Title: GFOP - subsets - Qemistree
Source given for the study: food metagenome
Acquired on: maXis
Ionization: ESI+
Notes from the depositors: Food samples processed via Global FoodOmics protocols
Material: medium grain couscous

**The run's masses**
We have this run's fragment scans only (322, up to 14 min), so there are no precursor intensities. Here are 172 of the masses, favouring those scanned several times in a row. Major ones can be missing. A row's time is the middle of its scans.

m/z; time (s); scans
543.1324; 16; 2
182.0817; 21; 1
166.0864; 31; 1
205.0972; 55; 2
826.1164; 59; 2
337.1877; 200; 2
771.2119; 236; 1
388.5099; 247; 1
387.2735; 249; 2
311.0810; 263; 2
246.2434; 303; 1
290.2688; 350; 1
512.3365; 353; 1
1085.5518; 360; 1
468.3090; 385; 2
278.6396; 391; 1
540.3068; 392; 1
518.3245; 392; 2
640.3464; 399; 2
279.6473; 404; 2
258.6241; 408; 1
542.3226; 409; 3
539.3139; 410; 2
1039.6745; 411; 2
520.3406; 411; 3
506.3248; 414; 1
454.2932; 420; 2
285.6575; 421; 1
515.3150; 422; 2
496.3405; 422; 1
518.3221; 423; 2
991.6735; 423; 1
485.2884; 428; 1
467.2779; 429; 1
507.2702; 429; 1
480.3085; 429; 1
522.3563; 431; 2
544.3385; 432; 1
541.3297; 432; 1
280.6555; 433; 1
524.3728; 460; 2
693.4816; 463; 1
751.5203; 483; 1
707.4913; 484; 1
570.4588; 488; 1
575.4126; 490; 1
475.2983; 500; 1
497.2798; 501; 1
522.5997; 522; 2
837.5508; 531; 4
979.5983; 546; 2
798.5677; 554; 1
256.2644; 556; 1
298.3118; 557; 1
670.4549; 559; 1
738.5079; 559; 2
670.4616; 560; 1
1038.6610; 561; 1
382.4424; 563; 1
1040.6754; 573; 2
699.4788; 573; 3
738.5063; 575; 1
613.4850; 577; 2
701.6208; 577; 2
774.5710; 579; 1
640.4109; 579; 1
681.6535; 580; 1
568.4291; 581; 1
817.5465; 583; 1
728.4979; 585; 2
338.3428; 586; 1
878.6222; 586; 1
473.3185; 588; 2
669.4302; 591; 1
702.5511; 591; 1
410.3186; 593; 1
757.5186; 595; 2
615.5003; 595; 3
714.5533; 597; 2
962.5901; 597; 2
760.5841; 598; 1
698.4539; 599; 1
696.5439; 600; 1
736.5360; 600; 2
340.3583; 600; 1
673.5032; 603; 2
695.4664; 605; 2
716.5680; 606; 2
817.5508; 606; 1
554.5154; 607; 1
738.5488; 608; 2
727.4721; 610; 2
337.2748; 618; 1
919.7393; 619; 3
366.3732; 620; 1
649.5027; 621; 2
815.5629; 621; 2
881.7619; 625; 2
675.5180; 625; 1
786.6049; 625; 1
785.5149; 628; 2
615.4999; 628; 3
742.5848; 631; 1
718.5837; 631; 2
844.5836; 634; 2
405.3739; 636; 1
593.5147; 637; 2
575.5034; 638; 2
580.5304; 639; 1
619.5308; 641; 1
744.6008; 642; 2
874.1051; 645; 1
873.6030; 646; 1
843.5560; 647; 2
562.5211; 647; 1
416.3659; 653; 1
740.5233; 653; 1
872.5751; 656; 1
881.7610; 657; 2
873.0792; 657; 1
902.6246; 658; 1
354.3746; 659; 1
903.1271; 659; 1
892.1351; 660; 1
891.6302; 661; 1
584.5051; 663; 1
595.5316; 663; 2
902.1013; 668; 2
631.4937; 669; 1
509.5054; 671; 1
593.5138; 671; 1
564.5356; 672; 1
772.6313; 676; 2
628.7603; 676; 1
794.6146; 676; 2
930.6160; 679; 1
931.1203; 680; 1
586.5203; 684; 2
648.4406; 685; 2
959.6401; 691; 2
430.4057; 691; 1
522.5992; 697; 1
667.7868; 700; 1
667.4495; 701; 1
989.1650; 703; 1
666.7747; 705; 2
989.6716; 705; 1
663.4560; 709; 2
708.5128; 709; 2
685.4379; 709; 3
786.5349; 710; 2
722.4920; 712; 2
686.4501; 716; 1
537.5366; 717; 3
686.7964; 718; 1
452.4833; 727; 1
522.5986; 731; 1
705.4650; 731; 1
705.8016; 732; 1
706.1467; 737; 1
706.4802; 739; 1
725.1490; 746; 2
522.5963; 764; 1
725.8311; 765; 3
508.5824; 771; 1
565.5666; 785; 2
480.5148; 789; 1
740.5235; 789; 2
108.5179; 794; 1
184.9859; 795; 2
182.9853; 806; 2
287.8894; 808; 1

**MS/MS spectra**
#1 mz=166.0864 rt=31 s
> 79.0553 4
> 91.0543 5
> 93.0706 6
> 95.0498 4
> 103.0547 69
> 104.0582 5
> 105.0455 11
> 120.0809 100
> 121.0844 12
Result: Putatively Phenylalanine (C9H11NO2, [M+H]+): NC(Cc1ccccc1)C(=O)O. Compound class: Carboxylic acids and derivatives.
Peak assignments: 120.0809 C8H10N+ phenylalanine immonium; 103.0547 C8H7+; 95.0498 C6H7O+; 93.0706 C7H9+ (*Cc1ccccc1); 91.0543 C7H7+ benzyl/tropylium; 79.0553 C6H7+ (*c1ccccc1)

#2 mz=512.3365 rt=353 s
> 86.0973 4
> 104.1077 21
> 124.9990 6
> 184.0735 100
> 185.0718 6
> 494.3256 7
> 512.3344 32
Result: A weak lead: LPC 16:0;O, C24H50NO8P, [M+H]+. Estimated probability 0.99.
Peak assignments: 512.3344 precursor; 494.3256 C24H49NO7P+; 184.0735 C5H15NO4P+; 104.1077 C5H14NO+

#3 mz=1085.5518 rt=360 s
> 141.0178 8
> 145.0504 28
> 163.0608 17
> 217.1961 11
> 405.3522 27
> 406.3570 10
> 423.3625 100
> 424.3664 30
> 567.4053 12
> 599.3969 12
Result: [M+H]+ of C54H84O22; a weak lead is CC1=C(O)C(=O)CC(OC2CC(C)(C)CC3C4=CCC5C6(C)CCC(OC7OC(C(=O)O)C(O)C(O)C7OC7OC(CO)C(O)C(O)C7OC7OC(CO)C(O)C(O)C7O)C(C)(CO)C6CCC5(C)C4(C)CCC23C)O1 or something close to it. Estimated probability 0.70.
Peak assignments: 599.3969 C36H55O7+; 423.3625 C30H47O+; 405.3522 C30H45+; 217.1961 C16H25+; 163.0608 C6H11O5+; 145.0504 C6H9O4+; 141.0178 C6H5O4+

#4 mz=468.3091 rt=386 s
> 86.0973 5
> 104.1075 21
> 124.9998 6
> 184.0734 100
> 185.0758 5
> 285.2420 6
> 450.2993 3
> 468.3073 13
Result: Fragments are those of a lysophosphatidylcholine. Mass fits LPC 14:0, C22H46NO7P, as [M+H]+.
Peak assignments: 468.3073 precursor; 285.2420 C17H33O3+; 184.0734 C5H15NO4P+; 124.9998 C2H6O4P+; 104.1075 C5H14NO+; 86.0973 C5H12N+

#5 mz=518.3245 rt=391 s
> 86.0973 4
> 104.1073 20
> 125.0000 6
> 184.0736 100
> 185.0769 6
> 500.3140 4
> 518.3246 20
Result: LPC 18:3, C26H48NO7P, [M+H]+; lysophosphatidylcholine by its class-specific fragments.
Peak assignments: 518.3246 precursor; 184.0736 C5H15NO4P+; 125.0000 C2H6O4P+; 104.1073 C5H14NO+

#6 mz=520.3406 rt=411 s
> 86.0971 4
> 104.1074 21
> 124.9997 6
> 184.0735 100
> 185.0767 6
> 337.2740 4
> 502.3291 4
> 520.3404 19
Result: Fragments are those of a lysophosphatidylcholine. Mass fits LPC 18:2, C26H50NO7P, as [M+H]+.
Peak assignments: 520.3404 precursor; 502.3291 C26H49NO6P+; 184.0735 C5H15NO4P+; 124.9997 C2H6O4P+; 104.1074 C5H14NO+

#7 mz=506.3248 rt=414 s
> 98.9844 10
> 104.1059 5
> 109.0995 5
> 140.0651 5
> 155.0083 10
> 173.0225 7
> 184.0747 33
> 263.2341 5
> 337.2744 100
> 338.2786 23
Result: LPC 17:2, C25H48NO7P, [M+H]+; lysophosphatidylcholine by its class-specific fragments.
Peak assignments: 337.2744 C21H37O3+; 184.0747 C5H15NO4P+; 98.9844 H4O4P+

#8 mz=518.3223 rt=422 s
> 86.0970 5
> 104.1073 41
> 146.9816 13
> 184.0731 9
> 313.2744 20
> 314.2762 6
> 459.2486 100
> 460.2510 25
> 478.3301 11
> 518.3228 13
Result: [M+Na]+ of C24H50NO7P. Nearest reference: LPC 16:0; the fit is partial.
Peak assignments: 518.3228 precursor; 459.2486 C21H41NaO7P+; 313.2744 C19H37O3+; 146.9816 C2H5NaO4P+; 104.1073 C5H14NO+; 86.0970 C5H12N+

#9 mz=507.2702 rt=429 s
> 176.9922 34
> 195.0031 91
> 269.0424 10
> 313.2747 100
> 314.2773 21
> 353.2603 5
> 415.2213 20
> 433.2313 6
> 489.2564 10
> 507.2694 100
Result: [M+Na]+ of LPG 16:0, C22H45O9P. Estimated probability 0.91.
Peak assignments: 507.2694 precursor; 415.2213 C19H37NaO6P+; 313.2747 C19H37O3+; 195.0031 C3H9NaO6P+; 176.9922 C3H7NaO5P+

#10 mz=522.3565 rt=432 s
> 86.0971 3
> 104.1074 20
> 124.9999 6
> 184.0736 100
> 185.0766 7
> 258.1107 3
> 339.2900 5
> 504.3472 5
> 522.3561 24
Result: LPC 18:1, C26H52NO7P, [M+H]+; lysophosphatidylcholine by its class-specific fragments.
Peak assignments: 522.3561 precursor; 504.3472 C26H51NO6P+; 339.2900 C21H39O3+; 184.0736 C5H15NO4P+; 124.9999 C2H6O4P+; 104.1074 C5H14NO+

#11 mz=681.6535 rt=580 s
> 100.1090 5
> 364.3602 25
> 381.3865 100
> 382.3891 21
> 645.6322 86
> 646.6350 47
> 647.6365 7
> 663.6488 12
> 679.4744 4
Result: [M+H]+ of C42H84N2O4; a weak lead is CCCCCCC(O)CCCCCCCCCCC(=O)NCCCCCCNC(=O)CCCCCCCCCCC(O)CCCCCC or something close to it. Estimated probability 0.51. Class: Fatty Acyls.
Peak assignments: 645.6322 C42H81N2O2+; 381.3865 C24H49N2O+

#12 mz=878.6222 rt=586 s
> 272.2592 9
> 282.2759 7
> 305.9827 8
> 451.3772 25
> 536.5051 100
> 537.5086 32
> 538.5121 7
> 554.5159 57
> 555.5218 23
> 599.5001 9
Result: A weak lead: Hex2Cer 34:1;O3, C46H87NO14, [M+H]+. Estimated probability 0.72.
Peak assignments: 554.5159 C34H68NO4+; 536.5051 C34H66NO3+; 272.2592 C16H34NO2+

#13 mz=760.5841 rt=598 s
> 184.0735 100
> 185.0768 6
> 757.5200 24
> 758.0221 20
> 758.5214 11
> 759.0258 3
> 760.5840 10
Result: [M+H]+ of PC 34:1, C42H82NO8P (rule-based lipid annotation).
Peak assignments: 760.5840 precursor; 184.0735 C5H15NO4P+

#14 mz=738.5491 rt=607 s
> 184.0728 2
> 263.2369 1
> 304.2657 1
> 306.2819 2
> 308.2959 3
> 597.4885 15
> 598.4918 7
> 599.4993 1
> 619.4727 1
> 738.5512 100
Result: Probably HexCer 34:1;O3, C40H77NO9, as [M+Na]+. Another ion of the same compound would help confirm this. Estimated probability 0.70.
Peak assignments: 738.5512 precursor; 308.2959 C20H38NO+; 304.2657 C20H34NO+; 263.2369 C18H31O+

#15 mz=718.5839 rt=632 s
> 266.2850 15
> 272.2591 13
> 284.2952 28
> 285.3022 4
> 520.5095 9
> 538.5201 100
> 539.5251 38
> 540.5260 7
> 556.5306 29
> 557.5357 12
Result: Probably HexCer 34:0;O3, C40H79NO9, as [M+H]+. Estimated probability 0.77.
Peak assignments: 556.5306 C34H70NO4+; 538.5201 C34H68NO3+; 520.5095 C34H66NO2+; 284.2952 C18H38NO+; 272.2591 C16H34NO2+; 266.2850 C18H36N+

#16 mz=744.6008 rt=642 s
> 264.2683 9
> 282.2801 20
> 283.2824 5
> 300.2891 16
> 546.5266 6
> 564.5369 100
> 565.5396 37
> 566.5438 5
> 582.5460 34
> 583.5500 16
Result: [M+H]+ of HexCer 36:1;O3, C42H81NO9. Estimated probability 0.98.
Peak assignments: 582.5460 C36H72NO4+; 564.5369 C36H70NO3+; 546.5266 C36H68NO2+; 282.2801 C18H36NO+; 264.2683 C18H34N+

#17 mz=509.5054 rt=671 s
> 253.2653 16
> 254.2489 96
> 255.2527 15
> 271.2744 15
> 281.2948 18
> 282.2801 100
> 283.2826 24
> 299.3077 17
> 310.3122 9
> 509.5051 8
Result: [M+H]+ of C32H64N2O2; a weak lead is N-[2-(tetradecanoylamino)ethyl]hexadecanamide, CCCCCCCCCCCCCCCC(=O)NCCNC(=O)CCCCCCCCCCCCC or something close to it. Estimated probability 0.50. Class: Fatty Acyls.
Peak assignments: 509.5051 precursor; 310.3122 C20H40NO+; 299.3077 C18H39N2O+; 282.2801 C18H36NO+; 281.2948 C18H37N2+; 271.2744 C16H35N2O+; 254.2489 C16H32NO+; 253.2653 C16H33N2+

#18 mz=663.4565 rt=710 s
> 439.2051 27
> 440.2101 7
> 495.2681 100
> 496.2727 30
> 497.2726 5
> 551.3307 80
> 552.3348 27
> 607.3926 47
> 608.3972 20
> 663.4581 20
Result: [M+H]+, C42H63O4P, c1cc(OP(=O)(Oc2ccc(C(C)(C)C)cc2C(C)(C)C)Oc2ccc(C(C)(C)C)cc2C(C)(C)C)c(C(C)(C)C)cc1C(C)(C)C, Tris(2,4-di-tert-butylphenyl)phosphate [level 2].
Peak assignments: 663.4581 precursor; 607.3926 C38H56O4P+; 551.3307 C34H48O4P+; 495.2681 C30H40O4P+; 439.2051 C26H32O4P+

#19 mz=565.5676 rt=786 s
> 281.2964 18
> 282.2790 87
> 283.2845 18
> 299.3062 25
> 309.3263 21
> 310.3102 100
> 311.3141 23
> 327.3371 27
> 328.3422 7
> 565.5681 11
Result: [M+H]+ of C36H72N2O2; a weak lead is N-[2-(hexadecanoylamino)ethyl]octadecanamide, CCCCCCCCCCCCCCCCCC(=O)NCCNC(=O)CCCCCCCCCCCCCCC or something close to it. Estimated probability 0.64. Class: Fatty Acyls.
Peak assignments: 565.5681 precursor; 327.3371 C20H43N2O+; 310.3102 C20H40NO+; 309.3263 C20H41N2+; 299.3062 C18H39N2O+; 282.2790 C18H36NO+; 281.2964 C18H37N2+

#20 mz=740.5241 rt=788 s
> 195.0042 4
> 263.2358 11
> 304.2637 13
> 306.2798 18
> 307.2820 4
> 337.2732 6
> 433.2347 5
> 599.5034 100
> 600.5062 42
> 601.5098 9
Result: PE 36:4, C41H74NO8P, [M+H]+; phosphatidylethanolamine by its class-specific fragments.
Peak assignments: 599.5034 C39H67O4+; 433.2347 C21H38O7P+; 337.2732 C21H37O3+; 306.2798 C20H36NO+; 304.2637 C20H34NO+

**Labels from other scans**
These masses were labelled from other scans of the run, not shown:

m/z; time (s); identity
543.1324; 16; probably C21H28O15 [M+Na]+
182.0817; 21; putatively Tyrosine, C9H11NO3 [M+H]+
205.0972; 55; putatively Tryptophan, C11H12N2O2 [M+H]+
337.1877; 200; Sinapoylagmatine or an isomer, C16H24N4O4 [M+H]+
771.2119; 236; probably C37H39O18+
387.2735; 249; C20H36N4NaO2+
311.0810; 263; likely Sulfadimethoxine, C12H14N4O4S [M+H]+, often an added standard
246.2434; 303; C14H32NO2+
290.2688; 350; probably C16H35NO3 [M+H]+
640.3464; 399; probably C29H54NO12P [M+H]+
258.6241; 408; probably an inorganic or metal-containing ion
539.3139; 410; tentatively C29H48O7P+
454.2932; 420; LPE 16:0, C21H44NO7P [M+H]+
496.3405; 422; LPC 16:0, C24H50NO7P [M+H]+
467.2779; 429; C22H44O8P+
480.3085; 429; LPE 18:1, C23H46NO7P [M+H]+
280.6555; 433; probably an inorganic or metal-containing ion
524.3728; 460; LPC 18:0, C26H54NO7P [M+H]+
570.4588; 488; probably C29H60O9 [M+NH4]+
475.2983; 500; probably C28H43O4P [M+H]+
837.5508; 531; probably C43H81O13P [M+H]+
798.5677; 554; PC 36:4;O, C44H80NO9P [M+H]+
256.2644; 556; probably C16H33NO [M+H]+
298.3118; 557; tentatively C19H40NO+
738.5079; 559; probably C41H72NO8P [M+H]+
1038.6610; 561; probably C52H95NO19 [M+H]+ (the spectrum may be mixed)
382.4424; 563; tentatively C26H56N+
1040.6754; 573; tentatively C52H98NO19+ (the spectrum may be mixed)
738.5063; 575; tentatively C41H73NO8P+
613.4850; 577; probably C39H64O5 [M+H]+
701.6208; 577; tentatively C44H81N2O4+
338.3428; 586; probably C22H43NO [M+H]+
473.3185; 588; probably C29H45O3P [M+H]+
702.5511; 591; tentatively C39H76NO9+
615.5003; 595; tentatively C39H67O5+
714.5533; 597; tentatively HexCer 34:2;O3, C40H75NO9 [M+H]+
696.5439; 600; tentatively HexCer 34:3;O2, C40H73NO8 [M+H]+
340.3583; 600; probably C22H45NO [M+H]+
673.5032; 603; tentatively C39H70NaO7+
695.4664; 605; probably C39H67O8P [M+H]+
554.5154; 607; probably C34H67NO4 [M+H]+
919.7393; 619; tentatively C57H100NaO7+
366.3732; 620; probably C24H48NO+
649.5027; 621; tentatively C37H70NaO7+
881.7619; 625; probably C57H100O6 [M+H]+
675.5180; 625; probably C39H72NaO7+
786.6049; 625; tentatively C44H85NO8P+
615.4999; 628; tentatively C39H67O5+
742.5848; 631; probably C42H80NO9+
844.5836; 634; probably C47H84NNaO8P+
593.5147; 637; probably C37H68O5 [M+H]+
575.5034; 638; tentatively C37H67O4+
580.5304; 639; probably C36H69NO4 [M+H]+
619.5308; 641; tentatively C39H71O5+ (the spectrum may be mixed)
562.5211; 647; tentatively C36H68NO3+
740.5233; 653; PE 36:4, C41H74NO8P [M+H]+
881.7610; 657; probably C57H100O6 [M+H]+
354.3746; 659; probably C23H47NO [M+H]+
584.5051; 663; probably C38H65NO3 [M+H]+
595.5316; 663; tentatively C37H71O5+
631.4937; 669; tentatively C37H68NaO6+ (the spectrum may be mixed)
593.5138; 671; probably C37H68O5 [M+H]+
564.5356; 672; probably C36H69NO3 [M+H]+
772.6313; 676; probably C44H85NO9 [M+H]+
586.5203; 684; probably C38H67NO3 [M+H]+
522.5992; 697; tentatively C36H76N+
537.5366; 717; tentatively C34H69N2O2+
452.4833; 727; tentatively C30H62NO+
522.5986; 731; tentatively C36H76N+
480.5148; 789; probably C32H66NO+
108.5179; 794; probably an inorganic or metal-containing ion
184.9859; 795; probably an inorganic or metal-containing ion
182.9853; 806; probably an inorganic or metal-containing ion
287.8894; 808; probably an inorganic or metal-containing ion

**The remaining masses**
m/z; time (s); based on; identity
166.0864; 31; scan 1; putatively Phenylalanine, C9H11NO2 [M+H]+
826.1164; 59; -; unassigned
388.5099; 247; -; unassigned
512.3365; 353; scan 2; tentatively LPC 16:0;O, C24H50NO8P [M+H]+
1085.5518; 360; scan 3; tentatively CC1=C(O)C(=O)CC(OC2CC(C)(C)CC3C4=CCC5C6(C)CCC(OC7OC(C(=O)O)C(O)C(O)C7OC7OC(CO)C(O)C(O)C7OC7OC(CO)C(O)C(O)C7O)C(C)(CO)C6CCC5(C)C4(C)CCC23C)O1 or an isomer, C54H84O22 [M+H]+
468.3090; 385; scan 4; LPC 14:0, C22H46NO7P [M+H]+
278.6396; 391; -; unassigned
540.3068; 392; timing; probably [M+Na]+ of the molecule that gives 518.3245 (LPC 18:3)
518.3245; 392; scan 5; LPC 18:3, C26H48NO7P [M+H]+
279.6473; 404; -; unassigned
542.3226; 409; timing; probably [M+Na]+ of the molecule that gives 520.3406 (LPC 18:2)
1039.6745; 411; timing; probably [2M+H]+ of the molecule that gives 520.3406 (LPC 18:2)
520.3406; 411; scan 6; LPC 18:2, C26H50NO7P [M+H]+
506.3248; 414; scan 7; LPC 17:2, C25H48NO7P [M+H]+
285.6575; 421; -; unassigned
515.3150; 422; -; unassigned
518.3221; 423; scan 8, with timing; probably [M+Na]+ of the molecule that gives 496.3405 (LPC 16:0)
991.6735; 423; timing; probably [2M+H]+ of the molecule that gives 496.3405 (LPC 16:0)
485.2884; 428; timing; probably [M+H]+ of the molecule that gives 507.2702 (LPG 16:0)
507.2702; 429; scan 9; LPG 16:0, C22H45O9P [M+Na]+
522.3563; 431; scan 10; LPC 18:1, C26H52NO7P [M+H]+
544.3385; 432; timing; probably [M+Na]+ of the molecule that gives 522.3563 (LPC 18:1)
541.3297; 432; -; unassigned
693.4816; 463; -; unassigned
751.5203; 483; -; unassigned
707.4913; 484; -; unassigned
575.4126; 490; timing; probably [M+Na]+ of the molecule that gives 570.4588 (C29H60O9)
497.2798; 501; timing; probably [M+Na]+ of the molecule that gives 475.2983 (C28H43O4P)
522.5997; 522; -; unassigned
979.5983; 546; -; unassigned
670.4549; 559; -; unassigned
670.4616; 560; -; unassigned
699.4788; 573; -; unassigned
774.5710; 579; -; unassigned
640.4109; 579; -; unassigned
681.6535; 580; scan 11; tentatively CCCCCCC(O)CCCCCCCCCCC(=O)NCCCCCCNC(=O)CCCCCCCCCCC(O)CCCCCC or an isomer, C42H84N2O4 [M+H]+, usually a lab contaminant
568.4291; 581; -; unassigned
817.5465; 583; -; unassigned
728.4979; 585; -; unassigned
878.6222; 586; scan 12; tentatively Hex2Cer 34:1;O3, C46H87NO14 [M+H]+
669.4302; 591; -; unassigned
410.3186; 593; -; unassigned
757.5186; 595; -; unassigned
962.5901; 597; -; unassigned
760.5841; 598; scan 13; PC 34:1, C42H82NO8P [M+H]+
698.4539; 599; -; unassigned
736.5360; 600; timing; probably [M+Na]+ of the molecule that gives 714.5533 (tentatively HexCer 34:2;O3)
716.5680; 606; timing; probably [M+H]+ of the molecule that gives 738.5488 (likely HexCer 34:1;O3)
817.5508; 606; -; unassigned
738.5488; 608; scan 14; likely HexCer 34:1;O3, C40H77NO9 [M+Na]+
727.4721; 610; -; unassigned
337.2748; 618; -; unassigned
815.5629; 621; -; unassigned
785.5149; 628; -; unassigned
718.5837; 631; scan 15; likely HexCer 34:0;O3, C40H79NO9 [M+H]+
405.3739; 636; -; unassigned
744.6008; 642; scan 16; HexCer 36:1;O3, C42H81NO9 [M+H]+
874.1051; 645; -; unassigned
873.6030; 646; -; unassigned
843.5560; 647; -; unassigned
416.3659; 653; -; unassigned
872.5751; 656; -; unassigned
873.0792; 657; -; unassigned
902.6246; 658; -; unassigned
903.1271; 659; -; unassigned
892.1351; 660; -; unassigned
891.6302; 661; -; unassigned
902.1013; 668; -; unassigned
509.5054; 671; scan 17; tentatively N-[2-(tetradecanoylamino)ethyl]hexadecanamide or an isomer, C32H64N2O2 [M+H]+, usually a lab contaminant
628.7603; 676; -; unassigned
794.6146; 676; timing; probably [M+Na]+ of the molecule that gives 772.6313 (C44H85NO9)
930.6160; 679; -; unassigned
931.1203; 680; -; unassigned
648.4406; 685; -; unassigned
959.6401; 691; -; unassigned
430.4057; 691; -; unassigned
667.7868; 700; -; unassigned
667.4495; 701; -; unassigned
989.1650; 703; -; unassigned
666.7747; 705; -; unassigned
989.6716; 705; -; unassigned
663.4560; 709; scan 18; putatively Tris(2,4-di-tert-butylphenyl)phosphate, C42H63O4P [M+H]+, usually a lab contaminant
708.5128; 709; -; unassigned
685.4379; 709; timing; probably [M+Na]+ of the molecule that gives 663.4560 (putatively Tris(2,4-di-tert-butylphenyl)phosphate), usually a lab contaminant
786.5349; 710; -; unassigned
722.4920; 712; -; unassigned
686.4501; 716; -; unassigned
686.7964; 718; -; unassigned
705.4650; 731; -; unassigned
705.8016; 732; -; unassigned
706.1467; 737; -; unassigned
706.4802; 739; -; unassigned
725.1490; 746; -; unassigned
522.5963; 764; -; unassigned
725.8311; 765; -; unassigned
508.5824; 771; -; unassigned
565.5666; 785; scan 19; tentatively N-[2-(hexadecanoylamino)ethyl]octadecanamide or an isomer, C36H72N2O2 [M+H]+, usually a lab contaminant
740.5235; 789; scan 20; PE 36:4, C41H74NO8P [M+H]+

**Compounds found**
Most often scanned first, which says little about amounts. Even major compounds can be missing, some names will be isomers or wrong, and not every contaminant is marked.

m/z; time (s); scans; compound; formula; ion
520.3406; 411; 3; LPC 18:2; C26H50NO7P; [M+H]+
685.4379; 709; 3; putatively Tris(2,4-di-tert-butylphenyl)phosphate, usually a lab contaminant; C42H63O4P; probably [M+Na]+
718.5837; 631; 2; likely HexCer 34:0;O3; C40H79NO9; [M+H]+
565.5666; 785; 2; tentatively N-[2-(hexadecanoylamino)ethyl]octadecanamide or an isomer, usually a lab contaminant; C36H72N2O2; [M+H]+
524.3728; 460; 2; LPC 18:0; C26H54NO7P; [M+H]+
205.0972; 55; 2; putatively Tryptophan; C11H12N2O2; [M+H]+
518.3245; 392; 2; LPC 18:3; C26H48NO7P; [M+H]+
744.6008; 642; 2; HexCer 36:1;O3; C42H81NO9; [M+H]+
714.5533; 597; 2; tentatively HexCer 34:2;O3; C40H75NO9; [M+H]+
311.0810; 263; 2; likely Sulfadimethoxine, often an added standard; C12H14N4O4S; [M+H]+
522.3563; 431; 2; LPC 18:1; C26H52NO7P; [M+H]+
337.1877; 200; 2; Sinapoylagmatine or an isomer; C16H24N4O4; [M+H]+
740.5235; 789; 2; PE 36:4; C41H74NO8P; [M+H]+
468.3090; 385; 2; LPC 14:0; C22H46NO7P; [M+H]+
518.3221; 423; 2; LPC 16:0; C24H50NO7P; probably [M+Na]+
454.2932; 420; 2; LPE 16:0; C21H44NO7P; [M+H]+
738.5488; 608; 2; likely HexCer 34:1;O3; C40H77NO9; [M+Na]+
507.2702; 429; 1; LPG 16:0; C22H45O9P; [M+Na]+
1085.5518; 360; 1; tentatively CC1=C(O)C(=O)CC(OC2CC(C)(C)CC3C4=CCC5C6(C)CCC(OC7OC(C(=O)O)C(O)C(O)C7OC7OC(CO)C(O)C(O)C7OC7OC(CO)C(O)C(O)C7O)C(C)(CO)C6CCC5(C)C4(C)CCC23C)O1 or an isomer; C54H84O22; [M+H]+
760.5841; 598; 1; PC 34:1; C42H82NO8P; [M+H]+
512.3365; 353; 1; tentatively LPC 16:0;O; C24H50NO8P; [M+H]+
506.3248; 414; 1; LPC 17:2; C25H48NO7P; [M+H]+
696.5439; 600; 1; tentatively HexCer 34:3;O2; C40H73NO8; [M+H]+
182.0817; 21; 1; putatively Tyrosine; C9H11NO3; [M+H]+
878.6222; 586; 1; tentatively Hex2Cer 34:1;O3; C46H87NO14; [M+H]+
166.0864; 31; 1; putatively Phenylalanine; C9H11NO2; [M+H]+
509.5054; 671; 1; tentatively N-[2-(tetradecanoylamino)ethyl]hexadecanamide or an isomer, usually a lab contaminant; C32H64N2O2; [M+H]+
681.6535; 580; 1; tentatively CCCCCCC(O)CCCCCCCCCCC(=O)NCCCCCCNC(=O)CCCCCCCCCCC(O)CCCCCC or an isomer, usually a lab contaminant; C42H84N2O4; [M+H]+
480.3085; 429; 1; LPE 18:1; C23H46NO7P; [M+H]+
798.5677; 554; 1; PC 36:4;O; C44H80NO9P; [M+H]+